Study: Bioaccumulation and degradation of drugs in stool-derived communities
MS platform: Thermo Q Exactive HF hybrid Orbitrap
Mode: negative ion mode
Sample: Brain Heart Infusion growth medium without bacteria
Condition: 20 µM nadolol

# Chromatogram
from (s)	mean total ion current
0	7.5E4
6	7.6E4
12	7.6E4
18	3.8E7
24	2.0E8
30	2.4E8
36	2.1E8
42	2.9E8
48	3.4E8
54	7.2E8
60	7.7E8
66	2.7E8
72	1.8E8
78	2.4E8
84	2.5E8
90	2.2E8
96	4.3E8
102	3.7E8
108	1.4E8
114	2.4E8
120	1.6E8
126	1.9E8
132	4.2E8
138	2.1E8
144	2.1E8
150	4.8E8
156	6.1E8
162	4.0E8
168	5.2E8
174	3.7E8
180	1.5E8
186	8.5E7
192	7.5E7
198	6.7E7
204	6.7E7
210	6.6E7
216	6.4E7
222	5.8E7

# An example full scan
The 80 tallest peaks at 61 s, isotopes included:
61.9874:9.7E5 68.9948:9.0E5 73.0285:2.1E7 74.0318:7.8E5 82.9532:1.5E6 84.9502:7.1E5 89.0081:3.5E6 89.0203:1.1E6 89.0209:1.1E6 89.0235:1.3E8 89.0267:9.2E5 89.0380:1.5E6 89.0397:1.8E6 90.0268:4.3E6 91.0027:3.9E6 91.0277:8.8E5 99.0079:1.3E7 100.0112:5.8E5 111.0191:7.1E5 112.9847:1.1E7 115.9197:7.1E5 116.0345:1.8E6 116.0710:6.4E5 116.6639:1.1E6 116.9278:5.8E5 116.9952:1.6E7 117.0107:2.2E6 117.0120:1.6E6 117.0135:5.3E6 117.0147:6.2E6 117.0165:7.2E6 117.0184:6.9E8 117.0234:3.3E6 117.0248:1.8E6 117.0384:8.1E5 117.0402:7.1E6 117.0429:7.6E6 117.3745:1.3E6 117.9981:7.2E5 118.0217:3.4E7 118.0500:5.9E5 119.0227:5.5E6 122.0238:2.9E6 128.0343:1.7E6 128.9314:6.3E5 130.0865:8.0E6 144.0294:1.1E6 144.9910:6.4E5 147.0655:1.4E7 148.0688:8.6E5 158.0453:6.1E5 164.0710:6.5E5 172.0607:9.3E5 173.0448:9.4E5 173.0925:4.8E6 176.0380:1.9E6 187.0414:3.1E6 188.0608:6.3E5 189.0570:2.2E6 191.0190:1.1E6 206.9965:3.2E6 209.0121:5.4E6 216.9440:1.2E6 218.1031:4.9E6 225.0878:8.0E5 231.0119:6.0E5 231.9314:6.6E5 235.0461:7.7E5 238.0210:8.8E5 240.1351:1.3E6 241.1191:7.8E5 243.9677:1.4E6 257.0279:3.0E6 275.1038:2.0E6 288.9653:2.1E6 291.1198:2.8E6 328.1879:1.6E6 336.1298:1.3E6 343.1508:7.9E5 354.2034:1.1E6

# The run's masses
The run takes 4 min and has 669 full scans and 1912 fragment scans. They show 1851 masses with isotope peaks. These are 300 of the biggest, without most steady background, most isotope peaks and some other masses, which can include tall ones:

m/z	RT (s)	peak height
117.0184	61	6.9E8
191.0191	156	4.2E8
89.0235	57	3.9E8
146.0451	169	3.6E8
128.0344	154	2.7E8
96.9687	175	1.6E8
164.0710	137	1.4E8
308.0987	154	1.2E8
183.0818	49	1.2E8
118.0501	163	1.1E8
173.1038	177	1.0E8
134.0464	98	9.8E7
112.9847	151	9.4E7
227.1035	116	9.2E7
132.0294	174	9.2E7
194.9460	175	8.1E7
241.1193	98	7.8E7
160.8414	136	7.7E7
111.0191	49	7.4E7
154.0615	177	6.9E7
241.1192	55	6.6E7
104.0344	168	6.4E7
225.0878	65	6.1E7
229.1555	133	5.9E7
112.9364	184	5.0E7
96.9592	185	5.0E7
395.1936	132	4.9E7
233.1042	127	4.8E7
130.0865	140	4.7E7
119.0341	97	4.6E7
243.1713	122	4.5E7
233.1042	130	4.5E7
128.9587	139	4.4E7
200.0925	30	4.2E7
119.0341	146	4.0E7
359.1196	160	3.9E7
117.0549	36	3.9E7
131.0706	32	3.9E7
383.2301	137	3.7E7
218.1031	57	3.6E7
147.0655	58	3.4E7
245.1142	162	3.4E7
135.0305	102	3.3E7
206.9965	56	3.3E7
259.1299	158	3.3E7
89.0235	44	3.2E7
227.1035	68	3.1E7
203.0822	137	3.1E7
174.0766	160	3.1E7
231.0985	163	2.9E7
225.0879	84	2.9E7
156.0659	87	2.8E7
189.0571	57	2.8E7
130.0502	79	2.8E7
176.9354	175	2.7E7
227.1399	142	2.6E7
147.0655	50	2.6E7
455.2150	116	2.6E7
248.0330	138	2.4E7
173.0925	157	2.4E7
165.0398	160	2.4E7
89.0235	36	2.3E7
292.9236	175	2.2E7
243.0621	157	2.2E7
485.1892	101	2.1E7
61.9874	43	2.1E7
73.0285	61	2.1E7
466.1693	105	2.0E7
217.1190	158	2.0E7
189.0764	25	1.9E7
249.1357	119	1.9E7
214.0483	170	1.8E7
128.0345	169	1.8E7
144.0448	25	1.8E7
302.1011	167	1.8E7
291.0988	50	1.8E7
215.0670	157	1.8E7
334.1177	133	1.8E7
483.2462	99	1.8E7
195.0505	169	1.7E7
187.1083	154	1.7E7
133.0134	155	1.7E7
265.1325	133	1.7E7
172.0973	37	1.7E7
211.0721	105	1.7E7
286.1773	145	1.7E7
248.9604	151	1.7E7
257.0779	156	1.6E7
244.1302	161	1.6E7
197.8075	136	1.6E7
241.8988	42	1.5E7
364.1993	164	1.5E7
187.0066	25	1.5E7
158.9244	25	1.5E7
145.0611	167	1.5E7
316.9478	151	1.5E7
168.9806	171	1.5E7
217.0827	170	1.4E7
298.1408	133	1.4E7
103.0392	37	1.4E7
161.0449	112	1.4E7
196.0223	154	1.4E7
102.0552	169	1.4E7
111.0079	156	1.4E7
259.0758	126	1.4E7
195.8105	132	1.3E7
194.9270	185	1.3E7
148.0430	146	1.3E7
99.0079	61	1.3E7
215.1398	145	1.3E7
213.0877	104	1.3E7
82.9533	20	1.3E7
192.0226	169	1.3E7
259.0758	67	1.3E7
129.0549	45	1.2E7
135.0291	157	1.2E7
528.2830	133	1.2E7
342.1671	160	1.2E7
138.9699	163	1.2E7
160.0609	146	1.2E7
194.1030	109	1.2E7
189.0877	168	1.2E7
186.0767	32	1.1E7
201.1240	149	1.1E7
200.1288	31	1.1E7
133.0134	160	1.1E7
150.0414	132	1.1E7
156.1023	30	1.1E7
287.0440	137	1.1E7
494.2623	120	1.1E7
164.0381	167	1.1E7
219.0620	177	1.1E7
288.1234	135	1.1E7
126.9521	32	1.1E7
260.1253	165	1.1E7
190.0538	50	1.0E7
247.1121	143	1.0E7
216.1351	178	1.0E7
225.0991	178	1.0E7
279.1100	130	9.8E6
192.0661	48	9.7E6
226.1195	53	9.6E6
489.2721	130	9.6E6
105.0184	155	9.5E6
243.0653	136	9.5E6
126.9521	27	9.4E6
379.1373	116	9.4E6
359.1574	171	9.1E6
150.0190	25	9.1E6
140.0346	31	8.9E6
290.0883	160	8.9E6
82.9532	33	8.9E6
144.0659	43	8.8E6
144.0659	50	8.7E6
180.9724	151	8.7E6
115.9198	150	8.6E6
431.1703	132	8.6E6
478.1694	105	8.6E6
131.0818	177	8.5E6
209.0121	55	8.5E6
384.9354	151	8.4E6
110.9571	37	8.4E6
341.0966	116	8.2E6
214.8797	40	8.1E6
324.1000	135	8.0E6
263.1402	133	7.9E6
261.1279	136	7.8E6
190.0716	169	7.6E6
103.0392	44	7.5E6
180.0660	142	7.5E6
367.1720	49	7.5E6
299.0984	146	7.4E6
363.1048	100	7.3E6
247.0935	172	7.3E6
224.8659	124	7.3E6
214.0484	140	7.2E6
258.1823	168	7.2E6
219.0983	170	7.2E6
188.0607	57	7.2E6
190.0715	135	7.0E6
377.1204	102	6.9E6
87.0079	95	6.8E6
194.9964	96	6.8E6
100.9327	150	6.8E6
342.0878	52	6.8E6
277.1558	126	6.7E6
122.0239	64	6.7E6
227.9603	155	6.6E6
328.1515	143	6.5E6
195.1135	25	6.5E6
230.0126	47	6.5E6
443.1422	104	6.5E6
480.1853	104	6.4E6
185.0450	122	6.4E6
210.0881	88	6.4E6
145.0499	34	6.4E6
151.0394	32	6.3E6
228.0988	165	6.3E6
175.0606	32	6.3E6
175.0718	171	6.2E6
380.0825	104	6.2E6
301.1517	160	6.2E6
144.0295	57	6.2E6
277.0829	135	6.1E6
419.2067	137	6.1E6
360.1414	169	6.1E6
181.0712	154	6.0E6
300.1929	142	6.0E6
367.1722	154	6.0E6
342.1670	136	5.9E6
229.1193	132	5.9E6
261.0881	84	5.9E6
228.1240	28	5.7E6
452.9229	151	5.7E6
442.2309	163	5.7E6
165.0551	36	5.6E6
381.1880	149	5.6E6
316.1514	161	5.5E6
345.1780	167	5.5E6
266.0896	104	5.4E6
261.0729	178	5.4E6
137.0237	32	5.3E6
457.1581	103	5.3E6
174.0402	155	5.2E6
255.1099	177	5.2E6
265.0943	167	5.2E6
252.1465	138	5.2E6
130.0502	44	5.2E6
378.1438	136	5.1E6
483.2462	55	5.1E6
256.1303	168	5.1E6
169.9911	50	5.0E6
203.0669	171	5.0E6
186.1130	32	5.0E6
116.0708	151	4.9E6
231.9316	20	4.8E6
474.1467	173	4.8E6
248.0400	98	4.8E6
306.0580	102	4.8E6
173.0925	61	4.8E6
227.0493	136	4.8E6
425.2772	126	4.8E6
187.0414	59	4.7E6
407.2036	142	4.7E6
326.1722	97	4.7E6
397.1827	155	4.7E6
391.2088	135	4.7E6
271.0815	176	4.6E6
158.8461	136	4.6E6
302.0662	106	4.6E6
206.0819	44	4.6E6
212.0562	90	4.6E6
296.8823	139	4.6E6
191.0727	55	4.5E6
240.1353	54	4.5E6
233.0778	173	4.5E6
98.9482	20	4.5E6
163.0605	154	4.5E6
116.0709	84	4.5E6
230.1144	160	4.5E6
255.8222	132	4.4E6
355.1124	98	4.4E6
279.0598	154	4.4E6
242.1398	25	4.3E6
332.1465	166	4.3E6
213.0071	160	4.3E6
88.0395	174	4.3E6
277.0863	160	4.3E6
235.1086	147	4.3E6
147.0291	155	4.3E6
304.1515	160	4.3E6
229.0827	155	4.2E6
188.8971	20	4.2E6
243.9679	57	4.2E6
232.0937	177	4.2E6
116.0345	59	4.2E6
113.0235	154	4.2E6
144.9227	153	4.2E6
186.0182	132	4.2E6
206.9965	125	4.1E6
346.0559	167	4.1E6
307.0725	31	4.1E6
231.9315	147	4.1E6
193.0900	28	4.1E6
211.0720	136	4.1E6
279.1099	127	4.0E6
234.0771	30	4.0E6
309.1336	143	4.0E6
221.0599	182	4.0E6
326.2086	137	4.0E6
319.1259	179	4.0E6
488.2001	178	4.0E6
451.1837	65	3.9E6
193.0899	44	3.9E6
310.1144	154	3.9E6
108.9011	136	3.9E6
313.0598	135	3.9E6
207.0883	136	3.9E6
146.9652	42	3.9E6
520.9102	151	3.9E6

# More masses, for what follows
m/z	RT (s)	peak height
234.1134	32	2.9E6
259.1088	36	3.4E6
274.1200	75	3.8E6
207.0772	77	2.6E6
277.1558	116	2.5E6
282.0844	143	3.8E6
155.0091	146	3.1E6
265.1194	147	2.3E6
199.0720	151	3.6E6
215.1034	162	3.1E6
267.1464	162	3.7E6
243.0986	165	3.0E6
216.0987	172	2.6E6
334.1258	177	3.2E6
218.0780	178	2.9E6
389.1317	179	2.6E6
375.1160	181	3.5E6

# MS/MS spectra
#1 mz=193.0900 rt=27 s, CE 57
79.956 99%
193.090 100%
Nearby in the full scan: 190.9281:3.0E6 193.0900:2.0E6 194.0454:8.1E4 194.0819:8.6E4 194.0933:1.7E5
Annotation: Tentatively octane-1-sulfonic acid, CCCCCCCCS(=O)(=O)O (C8H18O3S, [M-H]-). Estimated probability 0.69. Class: Organic sulfonic acids and derivatives.
Chance of each structure for C8H18O3S [M-H]-:
  octane-1-sulfonic acid, CCCCCCCCS(=O)(=O)O, p=69%
  not listed, p=31%

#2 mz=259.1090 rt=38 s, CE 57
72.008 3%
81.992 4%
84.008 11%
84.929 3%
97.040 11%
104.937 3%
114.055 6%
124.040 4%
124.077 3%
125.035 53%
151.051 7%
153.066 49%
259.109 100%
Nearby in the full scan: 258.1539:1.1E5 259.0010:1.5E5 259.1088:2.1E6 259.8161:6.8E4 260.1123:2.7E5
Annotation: Fragment formulas: 153.066 C7H9N2O2-, 125.035 C5H5N2O2-, 97.040 C4H5N2O-. [M-H]- of C14H16N2O3. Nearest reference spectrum cyclo(tyrosyl-prolyl), N1=C(O)C2CCCN2C(=O)C1Cc1ccc(O)cc1; the fit is partial, so an isomer is as likely. Belongs to Carboxylic acids and derivatives.

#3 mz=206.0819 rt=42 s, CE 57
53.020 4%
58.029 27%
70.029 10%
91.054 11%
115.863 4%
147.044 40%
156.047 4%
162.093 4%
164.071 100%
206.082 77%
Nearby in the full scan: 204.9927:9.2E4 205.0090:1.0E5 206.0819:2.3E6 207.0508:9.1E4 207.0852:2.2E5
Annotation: Peaks explained: 164.071 C9H10NO2-, 147.044 C9H7O2-, 58.029 C2H4NO-. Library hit: N-acetylphenylalanine; C11H13NO3; [M-H]-; CC(=O)NC(Cc1ccccc1)C(=O)O.

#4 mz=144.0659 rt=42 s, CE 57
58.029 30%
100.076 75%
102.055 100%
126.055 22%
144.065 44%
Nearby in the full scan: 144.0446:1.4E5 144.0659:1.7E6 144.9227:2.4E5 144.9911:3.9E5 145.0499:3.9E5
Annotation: Assigned ions: 102.055 C4H8NO2-, 100.076 C5H10NO-. Likely 4-acetamidobutanoate, CC(=O)NCCCC(=O)O (C6H11NO3, [M-H]-). Estimated probability 0.89. Class: Carboxylic acids and derivatives.
Chance of each structure for C6H11NO3 [M-H]-:
  4-acetamidobutanoate, CC(=O)NCCCC(=O)O, p=89%
  not listed, p=11%

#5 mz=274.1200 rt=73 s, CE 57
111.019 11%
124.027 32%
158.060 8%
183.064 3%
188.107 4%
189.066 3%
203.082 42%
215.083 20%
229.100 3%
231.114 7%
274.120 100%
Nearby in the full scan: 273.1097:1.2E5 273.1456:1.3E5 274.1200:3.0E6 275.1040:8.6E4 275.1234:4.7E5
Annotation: Assigned product ions: 215.083 C12H11N2O2-, 203.082 C11H11N2O2-, 158.060 C10H8NO-, 111.019 C4H3N2O2-. [M-H]- of C14H17N3O3; probably Cyclo(S-Phe-S-Gln), NC(=O)CCC1NC(=O)C(Cc2ccccc2)NC1=O or a near isomer. Estimated probability 0.71.

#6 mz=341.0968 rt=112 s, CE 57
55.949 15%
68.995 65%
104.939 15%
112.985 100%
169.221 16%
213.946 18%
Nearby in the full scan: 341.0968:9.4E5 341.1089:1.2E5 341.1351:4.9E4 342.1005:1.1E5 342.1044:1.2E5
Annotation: [M+CF3COO]- of C10H16N2O4; a weak lead is Pyroglutamylvaline, CC(C)C(NC(=O)C1CCC(=O)N1)C(=O)O or something close to it. Another ion of the same compound would help confirm this. Estimated probability 0.57.

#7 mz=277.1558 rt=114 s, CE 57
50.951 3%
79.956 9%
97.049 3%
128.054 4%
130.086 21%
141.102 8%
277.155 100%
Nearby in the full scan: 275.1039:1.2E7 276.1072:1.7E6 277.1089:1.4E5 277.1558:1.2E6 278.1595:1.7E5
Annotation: [M-H]- of C15H22N2O3; a weak lead is H-Phe-Leu-OH, CC(C)CC(NC(=O)C(N)Cc1ccccc1)C(=O)O or something close to it. Estimated probability 0.61. Class: Carboxylic acids and derivatives. A better scan would help confirm this.
Chance of each structure for C15H22N2O3 [M-H]-:
  H-Phe-Leu-OH, CC(C)CC(NC(=O)C(N)Cc1ccccc1)C(=O)O, p=26%
  Phenylalanylisoleucine, CCC(C)C(NC(=O)C(N)Cc1ccccc1)C(=O)O, p=18%
  not listed, p=56%

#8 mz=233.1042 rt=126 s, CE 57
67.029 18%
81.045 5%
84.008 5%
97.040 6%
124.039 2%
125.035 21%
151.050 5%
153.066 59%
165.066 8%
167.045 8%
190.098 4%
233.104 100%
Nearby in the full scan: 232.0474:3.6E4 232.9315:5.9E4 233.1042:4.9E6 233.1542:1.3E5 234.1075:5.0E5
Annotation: Assigned ions: 165.066 C8H9N2O2-, 153.066 C7H9N2O2-, 125.035 C5H5N2O2-, 67.029 C3H3N2-. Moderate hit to Cyclo(his-pro), C12CCCN1C(=O)C(Cc1cnc[nH]1)NC2=O; C11H14N4O2 as [M-H]-. The formula is firmer than the structure.

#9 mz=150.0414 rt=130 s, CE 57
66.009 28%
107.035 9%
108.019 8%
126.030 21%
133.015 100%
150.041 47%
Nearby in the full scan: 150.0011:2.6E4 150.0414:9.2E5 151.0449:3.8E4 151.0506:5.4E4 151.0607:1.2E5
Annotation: Fragment formulas: 108.019 C4H2N3O-, 107.035 C4H3N4-. Putatively guanine (C5H5N5O, [M-H]-): Nc1nc2nc[nH]c2c(=O)[nH]1. Class: Imidazopyrimidines.

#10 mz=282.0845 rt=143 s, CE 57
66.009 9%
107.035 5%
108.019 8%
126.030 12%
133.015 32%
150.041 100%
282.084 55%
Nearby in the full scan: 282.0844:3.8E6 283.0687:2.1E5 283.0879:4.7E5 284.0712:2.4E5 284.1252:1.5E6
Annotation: Assigned product ions: 126.030 C4H4N3O2-, 108.019 C4H2N3O-. Neutral formula C10H13N5O5 ([M-H]-); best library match Guanosine, SMILES Nc1nc(=O)c2ncn(C3OC(CO)C(O)C3O)c2[nH]1. A positional isomer or stereoisomer could give the same spectrum.

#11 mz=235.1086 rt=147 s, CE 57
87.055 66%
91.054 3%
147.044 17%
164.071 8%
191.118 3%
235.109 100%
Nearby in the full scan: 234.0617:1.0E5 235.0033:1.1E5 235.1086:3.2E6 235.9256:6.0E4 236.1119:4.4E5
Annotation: Assigned product ions: 164.071 C9H10NO2-, 147.044 C9H7O2-, 87.055 C3H7N2O-. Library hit: Ala-phe; C12H16N2O3; [M-H]-; OC(=O)C(Cc1ccccc1)NC(=O)C(C)N.

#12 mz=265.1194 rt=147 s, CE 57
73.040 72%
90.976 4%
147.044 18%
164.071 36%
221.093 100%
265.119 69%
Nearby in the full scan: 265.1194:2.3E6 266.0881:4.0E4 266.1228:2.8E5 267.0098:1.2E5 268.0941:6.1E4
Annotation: [M-H]- of C13H18N2O4: H-Thr-Phe-OH, CC(O)C(N)C(=O)NC(Cc1ccccc1)C(=O)O, or an isomer much like it. Estimated probability 0.95. Class: Carboxylic acids and derivatives.

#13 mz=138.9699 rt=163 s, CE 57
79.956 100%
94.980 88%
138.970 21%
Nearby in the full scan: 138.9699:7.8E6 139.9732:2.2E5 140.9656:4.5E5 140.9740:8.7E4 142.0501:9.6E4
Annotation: Likely Sulfoacetic acid, O=C(O)CS(=O)(=O)O (C2H4O5S, [M-H]-). Estimated probability 0.80. Class: Organic sulfonic acids and derivatives.
Chance of each structure for C2H4O5S [M-H]-:
  Sulfoacetic acid, O=C(O)CS(=O)(=O)O, p=80%
  not listed, p=20%

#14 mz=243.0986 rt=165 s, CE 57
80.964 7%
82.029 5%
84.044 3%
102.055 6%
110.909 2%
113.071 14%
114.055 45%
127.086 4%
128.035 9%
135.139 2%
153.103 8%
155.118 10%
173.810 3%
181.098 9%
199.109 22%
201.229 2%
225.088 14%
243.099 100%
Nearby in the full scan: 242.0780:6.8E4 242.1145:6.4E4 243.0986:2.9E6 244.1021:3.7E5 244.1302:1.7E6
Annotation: Fragments: 199.109 C9H15N2O3-, 114.055 C5H8NO2-, 113.071 C5H9N2O-. [M-H]- of C10H16N2O5; a weak lead is Prolylglutamic acid, O=C(O)CCC(NC(=O)C1CCCN1)C(=O)O or something close to it. Estimated probability 0.60. Class: Carboxylic acids and derivatives.

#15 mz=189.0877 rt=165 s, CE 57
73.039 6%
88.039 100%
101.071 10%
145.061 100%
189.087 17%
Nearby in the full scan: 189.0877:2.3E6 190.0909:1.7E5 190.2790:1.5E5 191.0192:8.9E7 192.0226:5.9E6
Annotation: Assigned product ions: 145.061 C5H9N2O3-, 101.071 C4H9N2O-, 88.039 C3H6NO2-. [M-H]- of C7H14N2O4; a weak lead is H-thr-ala-oh, CC(NC(=O)C(N)C(C)O)C(=O)O or something close to it. Estimated probability 0.57. Class: Carboxylic acids and derivatives.

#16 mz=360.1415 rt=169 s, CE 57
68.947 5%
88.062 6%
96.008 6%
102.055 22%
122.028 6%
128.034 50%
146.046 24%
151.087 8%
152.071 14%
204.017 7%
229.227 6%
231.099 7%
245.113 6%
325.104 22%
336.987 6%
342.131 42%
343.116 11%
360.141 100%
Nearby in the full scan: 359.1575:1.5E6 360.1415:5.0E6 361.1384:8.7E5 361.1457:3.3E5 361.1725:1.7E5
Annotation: Assigned product ions: 342.131 C14H20N3O7-, 128.034 C5H6NO3-. [M-H]- of C14H23N3O8; a weak lead is Asp-Val-Glu, CC(C)C(NC(=O)C(N)CC(=O)O)C(=O)NC(CCC(=O)O)C(=O)O or something close to it. Estimated probability 0.68.

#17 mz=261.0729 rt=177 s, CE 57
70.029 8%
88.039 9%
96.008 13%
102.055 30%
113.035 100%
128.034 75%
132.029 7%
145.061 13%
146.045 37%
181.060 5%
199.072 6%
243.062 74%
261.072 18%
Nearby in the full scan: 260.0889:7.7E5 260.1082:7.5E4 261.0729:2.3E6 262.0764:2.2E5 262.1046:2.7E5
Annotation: Assigned product ions: 243.062 C9H11N2O6-, 146.045 C5H8NO4-, 128.034 C5H6NO3-, 113.035 C4H5N2O2-. Putatively Asp-Glu (C9H14N2O7, [M-H]-): NC(CC(=O)O)C(=O)NC(CCC(=O)O)C(=O)O. Belongs to Carboxylic acids and derivatives.

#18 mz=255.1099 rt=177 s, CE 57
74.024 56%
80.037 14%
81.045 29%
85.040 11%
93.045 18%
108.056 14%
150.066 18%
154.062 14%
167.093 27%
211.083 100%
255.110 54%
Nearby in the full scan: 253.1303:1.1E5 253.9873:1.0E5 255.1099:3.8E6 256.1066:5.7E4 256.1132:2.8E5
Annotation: Assigned product ions: 211.083 C8H11N4O3-, 81.045 C4H5N2-, 74.024 C2H4NO2-. [M-H]- of C10H16N4O4; probably Histidylthreonine, CC(O)C(NC(=O)C(N)Cc1c[nH]cn1)C(=O)O or a near isomer. Estimated probability 0.71. Class: Carboxylic acids and derivatives.

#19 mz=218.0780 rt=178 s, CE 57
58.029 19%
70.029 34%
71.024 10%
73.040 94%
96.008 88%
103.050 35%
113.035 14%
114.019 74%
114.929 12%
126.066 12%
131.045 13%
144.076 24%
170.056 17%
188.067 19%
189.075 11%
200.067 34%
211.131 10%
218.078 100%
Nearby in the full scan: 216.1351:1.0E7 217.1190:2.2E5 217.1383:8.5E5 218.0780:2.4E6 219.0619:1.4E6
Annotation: Assigned product ions: 114.019 C4H4NO3-, 96.008 C4H2NO2-, 73.040 C2H5N2O-. [M-H]- of C7H13N3O5; a weak lead is Ser-Asn, NC(=O)CC(NC(=O)C(N)CO)C(=O)O or something close to it. Estimated probability 0.69. Class: Carboxylic acids and derivatives.

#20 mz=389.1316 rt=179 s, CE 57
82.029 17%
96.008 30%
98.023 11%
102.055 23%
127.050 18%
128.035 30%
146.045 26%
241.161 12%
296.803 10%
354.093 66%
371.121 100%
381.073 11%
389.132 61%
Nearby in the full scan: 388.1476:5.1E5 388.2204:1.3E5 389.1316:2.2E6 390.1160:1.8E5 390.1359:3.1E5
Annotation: Peaks explained: 371.121 C14H19N4O8-, 354.093 C14H16N3O8-, 96.008 C4H2NO2-. [M-H]- of C14H22N4O9; a weak lead is Asp-Gln-Glu, NC(=O)CCC(NC(=O)C(N)CC(=O)O)C(=O)NC(CCC(=O)O)C(=O)O or something close to it. Estimated probability 0.56. Class: Polypeptides.

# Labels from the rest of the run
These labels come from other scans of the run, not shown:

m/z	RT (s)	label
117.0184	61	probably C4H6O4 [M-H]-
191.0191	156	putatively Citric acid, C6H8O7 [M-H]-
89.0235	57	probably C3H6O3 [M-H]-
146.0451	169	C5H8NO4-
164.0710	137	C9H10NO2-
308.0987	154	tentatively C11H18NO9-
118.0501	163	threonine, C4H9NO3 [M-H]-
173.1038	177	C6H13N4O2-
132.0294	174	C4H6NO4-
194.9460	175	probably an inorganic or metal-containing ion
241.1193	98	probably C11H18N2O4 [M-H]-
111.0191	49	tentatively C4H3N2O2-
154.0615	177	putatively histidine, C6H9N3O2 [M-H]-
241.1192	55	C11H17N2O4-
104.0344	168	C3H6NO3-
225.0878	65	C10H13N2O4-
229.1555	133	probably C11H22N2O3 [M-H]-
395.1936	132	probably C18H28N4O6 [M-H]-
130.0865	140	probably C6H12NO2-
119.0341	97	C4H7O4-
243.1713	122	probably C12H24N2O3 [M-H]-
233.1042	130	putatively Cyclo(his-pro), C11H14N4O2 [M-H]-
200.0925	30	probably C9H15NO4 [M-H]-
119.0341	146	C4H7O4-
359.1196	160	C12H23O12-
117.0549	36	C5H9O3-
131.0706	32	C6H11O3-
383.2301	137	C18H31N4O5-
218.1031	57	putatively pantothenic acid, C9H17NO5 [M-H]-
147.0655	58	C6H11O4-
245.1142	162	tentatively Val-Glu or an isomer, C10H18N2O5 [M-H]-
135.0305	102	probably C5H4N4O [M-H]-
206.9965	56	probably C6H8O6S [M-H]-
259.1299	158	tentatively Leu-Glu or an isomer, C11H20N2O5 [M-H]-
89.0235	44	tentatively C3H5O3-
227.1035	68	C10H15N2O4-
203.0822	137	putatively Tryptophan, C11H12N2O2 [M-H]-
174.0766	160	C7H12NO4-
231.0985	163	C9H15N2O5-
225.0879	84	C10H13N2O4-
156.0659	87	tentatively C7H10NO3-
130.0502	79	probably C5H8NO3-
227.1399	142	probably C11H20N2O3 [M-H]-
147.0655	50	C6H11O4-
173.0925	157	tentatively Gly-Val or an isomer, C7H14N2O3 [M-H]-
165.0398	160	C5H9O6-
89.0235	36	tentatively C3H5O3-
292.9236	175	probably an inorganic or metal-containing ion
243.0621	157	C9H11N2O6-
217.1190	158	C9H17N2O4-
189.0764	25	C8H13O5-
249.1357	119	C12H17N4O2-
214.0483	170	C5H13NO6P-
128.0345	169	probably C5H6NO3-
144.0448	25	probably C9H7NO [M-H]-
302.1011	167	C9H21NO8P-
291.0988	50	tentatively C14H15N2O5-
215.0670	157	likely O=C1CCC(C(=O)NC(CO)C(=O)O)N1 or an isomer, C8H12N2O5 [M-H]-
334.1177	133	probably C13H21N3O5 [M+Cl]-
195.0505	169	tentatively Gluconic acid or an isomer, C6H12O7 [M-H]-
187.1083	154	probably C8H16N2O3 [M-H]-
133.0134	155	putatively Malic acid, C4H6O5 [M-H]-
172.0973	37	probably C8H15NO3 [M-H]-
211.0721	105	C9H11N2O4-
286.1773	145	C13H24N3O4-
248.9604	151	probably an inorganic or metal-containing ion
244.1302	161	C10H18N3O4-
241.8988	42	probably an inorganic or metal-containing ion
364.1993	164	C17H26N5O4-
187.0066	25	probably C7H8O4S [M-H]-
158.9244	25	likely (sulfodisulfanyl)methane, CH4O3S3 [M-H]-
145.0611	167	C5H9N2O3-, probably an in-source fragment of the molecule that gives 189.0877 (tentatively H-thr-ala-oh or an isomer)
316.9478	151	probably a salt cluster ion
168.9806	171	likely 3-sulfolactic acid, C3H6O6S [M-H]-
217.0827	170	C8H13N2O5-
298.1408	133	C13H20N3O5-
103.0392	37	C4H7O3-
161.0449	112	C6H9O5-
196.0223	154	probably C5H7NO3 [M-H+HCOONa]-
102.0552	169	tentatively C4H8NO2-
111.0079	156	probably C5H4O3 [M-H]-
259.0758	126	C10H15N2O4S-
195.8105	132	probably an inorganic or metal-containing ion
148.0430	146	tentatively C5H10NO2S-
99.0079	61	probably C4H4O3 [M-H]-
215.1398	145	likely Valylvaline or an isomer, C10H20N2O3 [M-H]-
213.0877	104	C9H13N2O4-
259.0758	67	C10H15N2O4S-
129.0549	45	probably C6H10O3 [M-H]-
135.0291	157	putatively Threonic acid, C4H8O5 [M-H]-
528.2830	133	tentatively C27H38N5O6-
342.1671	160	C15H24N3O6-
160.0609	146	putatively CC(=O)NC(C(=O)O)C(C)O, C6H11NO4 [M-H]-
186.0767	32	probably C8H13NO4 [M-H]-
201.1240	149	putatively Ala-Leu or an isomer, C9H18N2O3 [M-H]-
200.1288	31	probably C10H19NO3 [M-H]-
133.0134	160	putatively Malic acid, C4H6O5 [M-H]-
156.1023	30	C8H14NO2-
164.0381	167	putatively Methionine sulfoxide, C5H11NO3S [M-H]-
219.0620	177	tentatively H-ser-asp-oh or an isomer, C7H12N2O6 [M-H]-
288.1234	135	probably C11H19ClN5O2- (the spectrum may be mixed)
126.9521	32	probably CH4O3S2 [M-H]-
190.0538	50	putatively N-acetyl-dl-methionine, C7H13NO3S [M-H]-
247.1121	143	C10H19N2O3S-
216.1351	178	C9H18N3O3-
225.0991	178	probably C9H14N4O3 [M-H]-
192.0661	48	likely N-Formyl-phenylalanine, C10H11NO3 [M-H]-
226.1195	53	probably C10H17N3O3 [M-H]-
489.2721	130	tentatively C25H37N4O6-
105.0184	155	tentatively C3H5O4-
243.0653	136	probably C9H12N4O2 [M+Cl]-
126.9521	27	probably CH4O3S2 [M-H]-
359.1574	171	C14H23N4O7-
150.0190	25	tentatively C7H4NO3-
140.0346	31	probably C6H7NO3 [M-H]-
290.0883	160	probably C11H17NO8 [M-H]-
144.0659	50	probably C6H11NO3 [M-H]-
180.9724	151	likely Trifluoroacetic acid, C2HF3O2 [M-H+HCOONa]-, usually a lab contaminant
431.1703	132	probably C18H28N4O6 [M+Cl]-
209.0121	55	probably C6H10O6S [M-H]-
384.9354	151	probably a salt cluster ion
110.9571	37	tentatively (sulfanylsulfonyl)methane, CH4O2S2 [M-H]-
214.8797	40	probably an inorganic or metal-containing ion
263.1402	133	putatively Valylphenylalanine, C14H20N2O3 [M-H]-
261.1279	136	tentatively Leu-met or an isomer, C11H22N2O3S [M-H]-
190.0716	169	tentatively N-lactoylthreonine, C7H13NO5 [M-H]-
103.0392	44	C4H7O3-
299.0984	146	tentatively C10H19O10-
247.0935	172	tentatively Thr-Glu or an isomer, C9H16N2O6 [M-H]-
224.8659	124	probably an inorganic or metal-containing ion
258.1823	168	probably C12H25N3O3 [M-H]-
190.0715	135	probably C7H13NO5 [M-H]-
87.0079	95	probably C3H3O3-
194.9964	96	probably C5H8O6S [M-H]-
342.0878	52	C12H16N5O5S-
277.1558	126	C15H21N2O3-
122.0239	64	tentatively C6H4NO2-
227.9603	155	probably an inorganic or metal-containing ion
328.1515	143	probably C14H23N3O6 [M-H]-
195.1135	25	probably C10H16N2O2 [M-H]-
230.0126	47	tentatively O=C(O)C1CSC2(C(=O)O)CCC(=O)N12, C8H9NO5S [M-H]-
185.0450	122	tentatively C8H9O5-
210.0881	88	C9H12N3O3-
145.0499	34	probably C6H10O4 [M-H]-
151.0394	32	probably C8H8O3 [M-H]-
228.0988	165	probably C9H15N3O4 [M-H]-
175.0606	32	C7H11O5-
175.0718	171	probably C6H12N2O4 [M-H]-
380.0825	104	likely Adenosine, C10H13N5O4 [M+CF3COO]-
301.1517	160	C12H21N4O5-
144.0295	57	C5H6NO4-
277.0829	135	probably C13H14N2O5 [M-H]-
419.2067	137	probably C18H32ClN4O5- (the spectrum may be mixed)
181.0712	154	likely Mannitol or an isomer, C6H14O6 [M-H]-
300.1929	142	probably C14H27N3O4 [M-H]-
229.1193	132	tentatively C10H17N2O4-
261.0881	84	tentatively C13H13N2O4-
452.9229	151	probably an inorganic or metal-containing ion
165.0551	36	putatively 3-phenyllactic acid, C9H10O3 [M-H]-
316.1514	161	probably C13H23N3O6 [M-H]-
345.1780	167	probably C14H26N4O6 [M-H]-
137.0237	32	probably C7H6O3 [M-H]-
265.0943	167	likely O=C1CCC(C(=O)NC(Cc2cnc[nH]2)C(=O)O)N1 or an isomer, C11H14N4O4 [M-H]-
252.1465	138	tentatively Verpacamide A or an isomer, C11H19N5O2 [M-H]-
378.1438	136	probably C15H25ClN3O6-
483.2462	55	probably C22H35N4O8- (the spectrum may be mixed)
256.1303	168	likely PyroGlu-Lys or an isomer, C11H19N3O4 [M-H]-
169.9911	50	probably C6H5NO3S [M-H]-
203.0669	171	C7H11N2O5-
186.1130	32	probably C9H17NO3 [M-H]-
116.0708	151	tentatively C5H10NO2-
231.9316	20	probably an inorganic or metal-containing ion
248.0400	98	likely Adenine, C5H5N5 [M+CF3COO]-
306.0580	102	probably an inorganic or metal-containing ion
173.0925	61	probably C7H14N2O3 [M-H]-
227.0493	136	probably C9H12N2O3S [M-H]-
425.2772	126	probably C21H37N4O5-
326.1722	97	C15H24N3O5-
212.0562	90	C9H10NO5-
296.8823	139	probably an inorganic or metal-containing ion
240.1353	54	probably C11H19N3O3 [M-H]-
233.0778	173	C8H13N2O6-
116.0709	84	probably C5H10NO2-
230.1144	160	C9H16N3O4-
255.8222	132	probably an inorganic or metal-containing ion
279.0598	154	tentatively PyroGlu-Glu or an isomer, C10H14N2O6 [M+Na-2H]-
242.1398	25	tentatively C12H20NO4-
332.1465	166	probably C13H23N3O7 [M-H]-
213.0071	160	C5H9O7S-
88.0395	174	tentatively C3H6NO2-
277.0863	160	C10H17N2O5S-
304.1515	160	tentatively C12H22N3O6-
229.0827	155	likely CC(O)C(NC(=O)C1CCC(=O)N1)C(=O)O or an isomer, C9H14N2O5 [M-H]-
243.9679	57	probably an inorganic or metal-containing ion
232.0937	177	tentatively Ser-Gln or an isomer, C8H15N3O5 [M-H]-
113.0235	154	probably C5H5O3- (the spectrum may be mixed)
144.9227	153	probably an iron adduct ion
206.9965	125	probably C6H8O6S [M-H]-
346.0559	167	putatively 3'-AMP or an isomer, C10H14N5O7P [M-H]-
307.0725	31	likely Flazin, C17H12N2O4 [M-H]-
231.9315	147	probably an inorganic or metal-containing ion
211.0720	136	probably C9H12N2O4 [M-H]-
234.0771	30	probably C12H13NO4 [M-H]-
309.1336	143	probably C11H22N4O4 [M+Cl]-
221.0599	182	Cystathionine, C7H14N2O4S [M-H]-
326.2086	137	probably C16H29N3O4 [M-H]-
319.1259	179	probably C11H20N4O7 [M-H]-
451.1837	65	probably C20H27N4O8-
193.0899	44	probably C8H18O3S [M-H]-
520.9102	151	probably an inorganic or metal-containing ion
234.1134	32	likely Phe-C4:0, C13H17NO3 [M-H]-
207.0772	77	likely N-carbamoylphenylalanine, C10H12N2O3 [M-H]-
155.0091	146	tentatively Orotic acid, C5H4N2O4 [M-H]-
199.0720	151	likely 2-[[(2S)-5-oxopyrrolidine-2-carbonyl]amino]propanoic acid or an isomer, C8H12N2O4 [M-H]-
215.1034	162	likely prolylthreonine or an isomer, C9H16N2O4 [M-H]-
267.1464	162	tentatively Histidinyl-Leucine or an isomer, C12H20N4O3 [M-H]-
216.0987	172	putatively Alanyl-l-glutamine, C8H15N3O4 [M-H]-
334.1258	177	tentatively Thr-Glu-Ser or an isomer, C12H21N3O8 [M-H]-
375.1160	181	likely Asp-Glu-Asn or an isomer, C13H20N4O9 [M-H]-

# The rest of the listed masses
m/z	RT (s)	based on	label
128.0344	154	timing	probably [M-H]- of the molecule that gives 196.0223 (C5H7NO3)
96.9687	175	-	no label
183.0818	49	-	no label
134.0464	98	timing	probably [M-H]- of the molecule that gives 248.0400 (likely Adenine)
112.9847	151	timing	probably [M-H]- of the molecule that gives 180.9724 (likely Trifluoroacetic acid), usually a lab contaminant
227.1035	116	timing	probably [M-H]- of the molecule that gives 341.0966 (tentatively Pyroglutamylvaline or an isomer)
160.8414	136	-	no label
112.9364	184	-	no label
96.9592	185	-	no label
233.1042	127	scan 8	tentatively Cyclo(his-pro) or an isomer, C11H14N4O2 [M-H]-
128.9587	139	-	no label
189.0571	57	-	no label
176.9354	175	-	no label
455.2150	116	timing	probably [2M-H]- of the molecule that gives 341.0966 (tentatively Pyroglutamylvaline or an isomer)
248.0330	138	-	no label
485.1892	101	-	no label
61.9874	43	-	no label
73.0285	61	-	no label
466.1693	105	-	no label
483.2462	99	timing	probably [2M-H]- of the molecule that gives 241.1193 (C11H18N2O4)
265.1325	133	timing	probably [M+Cl]- of the molecule that gives 229.1555 (C11H22N2O3)
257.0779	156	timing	probably [M-H]- of the molecule that gives 279.0598 (tentatively PyroGlu-Glu or an isomer)
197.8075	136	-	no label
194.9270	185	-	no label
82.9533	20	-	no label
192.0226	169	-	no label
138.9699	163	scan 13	likely Sulfoacetic acid, C2H4O5S [M-H]-
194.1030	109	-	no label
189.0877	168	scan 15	tentatively H-thr-ala-oh or an isomer, C7H14N2O4 [M-H]-
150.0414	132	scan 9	putatively guanine, C5H5N5O [M-H]-
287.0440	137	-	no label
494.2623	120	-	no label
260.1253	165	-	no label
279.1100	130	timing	probably [M+HCOO]- of the molecule that gives 233.1042 (putatively Cyclo(his-pro))
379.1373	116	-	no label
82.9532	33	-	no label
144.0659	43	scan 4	likely 4-acetamidobutanoate, C6H11NO3 [M-H]-
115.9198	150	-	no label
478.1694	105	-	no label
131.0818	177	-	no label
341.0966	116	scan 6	tentatively Pyroglutamylvaline or an isomer, C10H16N2O4 [M+CF3COO]-
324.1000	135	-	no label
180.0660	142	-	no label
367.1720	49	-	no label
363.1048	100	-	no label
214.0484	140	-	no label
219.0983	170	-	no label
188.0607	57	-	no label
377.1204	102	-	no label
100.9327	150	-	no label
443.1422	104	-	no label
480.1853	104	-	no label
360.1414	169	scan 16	tentatively Asp-Val-Glu or an isomer, C14H23N3O8 [M-H]-
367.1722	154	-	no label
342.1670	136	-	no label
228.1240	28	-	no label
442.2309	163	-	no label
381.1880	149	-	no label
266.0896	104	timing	probably [M-H]- of the molecule that gives 380.0825 (likely Adenosine)
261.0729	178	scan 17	putatively Asp-Glu, C9H14N2O7 [M-H]-
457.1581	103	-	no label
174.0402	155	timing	probably [M+HCOO]- of the molecule that gives 196.0223 (C5H7NO3)
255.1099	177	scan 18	likely Histidylthreonine or an isomer, C10H16N4O4 [M-H]-
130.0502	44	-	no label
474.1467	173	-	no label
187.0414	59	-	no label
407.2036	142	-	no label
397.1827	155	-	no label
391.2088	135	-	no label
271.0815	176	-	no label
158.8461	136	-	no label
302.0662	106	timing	probably [M+Cl]- of the molecule that gives 380.0825 (likely Adenosine)
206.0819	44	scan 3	putatively N-acetylphenylalanine, C11H13NO3 [M-H]-
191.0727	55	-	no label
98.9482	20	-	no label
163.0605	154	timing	probably [M-H-H2O]- of the molecule that gives 181.0712 (likely Mannitol or an isomer)
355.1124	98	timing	probably [M+CF3COO]- of the molecule that gives 241.1193 (C11H18N2O4)
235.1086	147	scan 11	putatively Ala-phe, C12H16N2O3 [M-H]-
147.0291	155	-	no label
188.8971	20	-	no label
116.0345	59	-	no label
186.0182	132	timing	probably [M+Cl]- of the molecule that gives 150.0414 (putatively guanine)
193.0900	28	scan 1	tentatively octane-1-sulfonic acid, C8H18O3S [M-H]-, usually a lab contaminant
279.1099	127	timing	probably [M+HCOO]- of the molecule that gives 233.1042 (tentatively Cyclo(his-pro) or an isomer)
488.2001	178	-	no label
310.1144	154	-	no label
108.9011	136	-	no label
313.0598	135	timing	probably [M+Cl]- of the molecule that gives 277.0829 (C13H14N2O5)
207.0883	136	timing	probably [M-H]- of the molecule that gives 243.0653 (C9H12N4O2)
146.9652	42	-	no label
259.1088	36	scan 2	tentatively cyclo(tyrosyl-prolyl) or an isomer, C14H16N2O3 [M-H]-
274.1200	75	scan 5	likely Cyclo(S-Phe-S-Gln) or an isomer, C14H17N3O3 [M-H]-
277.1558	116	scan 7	tentatively H-Phe-Leu-OH or an isomer, C15H22N2O3 [M-H]-
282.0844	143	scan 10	putatively Guanosine, C10H13N5O5 [M-H]-
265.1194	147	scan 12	H-Thr-Phe-OH or an isomer, C13H18N2O4 [M-H]-
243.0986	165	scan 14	tentatively Prolylglutamic acid or an isomer, C10H16N2O5 [M-H]-
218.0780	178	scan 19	tentatively Ser-Asn or an isomer, C7H13N3O5 [M-H]-
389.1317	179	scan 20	tentatively Asp-Gln-Glu or an isomer, C14H22N4O9 [M-H]-

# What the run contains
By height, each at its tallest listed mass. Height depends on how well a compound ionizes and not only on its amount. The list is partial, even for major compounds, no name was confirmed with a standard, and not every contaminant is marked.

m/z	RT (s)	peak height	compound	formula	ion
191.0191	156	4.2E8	putatively Citric acid	C6H8O7	[M-H]-
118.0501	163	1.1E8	threonine	C4H9NO3	[M-H]-
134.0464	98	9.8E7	likely Adenine	C5H5N5	probably [M-H]-
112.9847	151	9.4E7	likely Trifluoroacetic acid, usually a lab contaminant	C2HF3O2	probably [M-H]-
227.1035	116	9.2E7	tentatively Pyroglutamylvaline or an isomer	C10H16N2O4	probably [M-H]-
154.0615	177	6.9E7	putatively histidine	C6H9N3O2	[M-H]-
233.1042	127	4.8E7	tentatively Cyclo(his-pro) or an isomer	C11H14N4O2	[M-H]-
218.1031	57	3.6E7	putatively pantothenic acid	C9H17NO5	[M-H]-
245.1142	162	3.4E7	tentatively Val-Glu or an isomer	C10H18N2O5	[M-H]-
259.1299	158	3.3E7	tentatively Leu-Glu or an isomer	C11H20N2O5	[M-H]-
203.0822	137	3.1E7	putatively Tryptophan	C11H12N2O2	[M-H]-
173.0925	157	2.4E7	tentatively Gly-Val or an isomer	C7H14N2O3	[M-H]-
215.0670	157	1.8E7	likely O=C1CCC(C(=O)NC(CO)C(=O)O)N1 or an isomer	C8H12N2O5	[M-H]-
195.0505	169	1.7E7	tentatively Gluconic acid or an isomer	C6H12O7	[M-H]-
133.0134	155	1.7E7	putatively Malic acid	C4H6O5	[M-H]-
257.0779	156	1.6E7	tentatively PyroGlu-Glu or an isomer	C10H14N2O6	probably [M-H]-
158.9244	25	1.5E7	likely (sulfodisulfanyl)methane	CH4O3S3	[M-H]-
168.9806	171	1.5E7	likely 3-sulfolactic acid	C3H6O6S	[M-H]-
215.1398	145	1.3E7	likely Valylvaline or an isomer	C10H20N2O3	[M-H]-
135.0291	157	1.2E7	putatively Threonic acid	C4H8O5	[M-H]-
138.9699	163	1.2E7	likely Sulfoacetic acid	C2H4O5S	[M-H]-
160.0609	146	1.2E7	putatively CC(=O)NC(C(=O)O)C(C)O	C6H11NO4	[M-H]-
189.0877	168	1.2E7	tentatively H-thr-ala-oh or an isomer	C7H14N2O4	[M-H]-
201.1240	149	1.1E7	putatively Ala-Leu or an isomer	C9H18N2O3	[M-H]-
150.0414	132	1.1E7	putatively guanine	C5H5N5O	[M-H]-
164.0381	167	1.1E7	putatively Methionine sulfoxide	C5H11NO3S	[M-H]-
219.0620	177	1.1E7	tentatively H-ser-asp-oh or an isomer	C7H12N2O6	[M-H]-
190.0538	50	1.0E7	putatively N-acetyl-dl-methionine	C7H13NO3S	[M-H]-
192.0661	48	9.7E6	likely N-Formyl-phenylalanine	C10H11NO3	[M-H]-
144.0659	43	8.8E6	likely 4-acetamidobutanoate	C6H11NO3	[M-H]-
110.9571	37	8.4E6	tentatively (sulfanylsulfonyl)methane	CH4O2S2	[M-H]-
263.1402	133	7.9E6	putatively Valylphenylalanine	C14H20N2O3	[M-H]-
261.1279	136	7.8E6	tentatively Leu-met or an isomer	C11H22N2O3S	[M-H]-
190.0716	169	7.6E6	tentatively N-lactoylthreonine	C7H13NO5	[M-H]-
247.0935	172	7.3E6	tentatively Thr-Glu or an isomer	C9H16N2O6	[M-H]-
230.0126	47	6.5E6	tentatively O=C(O)C1CSC2(C(=O)O)CCC(=O)N12	C8H9NO5S	[M-H]-
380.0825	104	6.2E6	likely Adenosine	C10H13N5O4	[M+CF3COO]-
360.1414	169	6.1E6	tentatively Asp-Val-Glu or an isomer	C14H23N3O8	[M-H]-
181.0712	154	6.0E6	likely Mannitol or an isomer	C6H14O6	[M-H]-
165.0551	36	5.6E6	putatively 3-phenyllactic acid	C9H10O3	[M-H]-
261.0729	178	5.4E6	putatively Asp-Glu	C9H14N2O7	[M-H]-
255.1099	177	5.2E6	likely Histidylthreonine or an isomer	C10H16N4O4	[M-H]-
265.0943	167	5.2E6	likely O=C1CCC(C(=O)NC(Cc2cnc[nH]2)C(=O)O)N1 or an isomer	C11H14N4O4	[M-H]-
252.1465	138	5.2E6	tentatively Verpacamide A or an isomer	C11H19N5O2	[M-H]-
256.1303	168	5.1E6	likely PyroGlu-Lys or an isomer	C11H19N3O4	[M-H]-
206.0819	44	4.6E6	putatively N-acetylphenylalanine	C11H13NO3	[M-H]-
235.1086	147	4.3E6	putatively Ala-phe	C12H16N2O3	[M-H]-
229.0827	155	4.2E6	likely CC(O)C(NC(=O)C1CCC(=O)N1)C(=O)O or an isomer	C9H14N2O5	[M-H]-
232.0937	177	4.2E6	tentatively Ser-Gln or an isomer	C8H15N3O5	[M-H]-
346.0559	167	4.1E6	putatively 3'-AMP or an isomer	C10H14N5O7P	[M-H]-
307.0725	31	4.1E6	likely Flazin	C17H12N2O4	[M-H]-
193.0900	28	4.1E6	tentatively octane-1-sulfonic acid, usually a lab contaminant	C8H18O3S	[M-H]-
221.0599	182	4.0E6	Cystathionine	C7H14N2O4S	[M-H]-
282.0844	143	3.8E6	putatively Guanosine	C10H13N5O5	[M-H]-
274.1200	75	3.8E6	likely Cyclo(S-Phe-S-Gln) or an isomer	C14H17N3O3	[M-H]-
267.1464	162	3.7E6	tentatively Histidinyl-Leucine or an isomer	C12H20N4O3	[M-H]-
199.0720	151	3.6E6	likely 2-[[(2S)-5-oxopyrrolidine-2-carbonyl]amino]propanoic acid or an isomer	C8H12N2O4	[M-H]-
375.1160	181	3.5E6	likely Asp-Glu-Asn or an isomer	C13H20N4O9	[M-H]-
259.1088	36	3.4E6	tentatively cyclo(tyrosyl-prolyl) or an isomer	C14H16N2O3	[M-H]-
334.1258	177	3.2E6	tentatively Thr-Glu-Ser or an isomer	C12H21N3O8	[M-H]-
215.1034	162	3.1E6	likely prolylthreonine or an isomer	C9H16N2O4	[M-H]-
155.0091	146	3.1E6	tentatively Orotic acid	C5H4N2O4	[M-H]-
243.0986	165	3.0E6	tentatively Prolylglutamic acid or an isomer	C10H16N2O5	[M-H]-
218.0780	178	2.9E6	tentatively Ser-Asn or an isomer	C7H13N3O5	[M-H]-
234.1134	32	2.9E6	likely Phe-C4:0	C13H17NO3	[M-H]-
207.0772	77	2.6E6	likely N-carbamoylphenylalanine	C10H12N2O3	[M-H]-
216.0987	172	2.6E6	putatively Alanyl-l-glutamine	C8H15N3O4	[M-H]-
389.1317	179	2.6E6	tentatively Asp-Gln-Glu or an isomer	C14H22N4O9	[M-H]-
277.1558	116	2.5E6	tentatively H-Phe-Leu-OH or an isomer	C15H22N2O3	[M-H]-
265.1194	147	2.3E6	H-Thr-Phe-OH or an isomer	C13H18N2O4	[M-H]-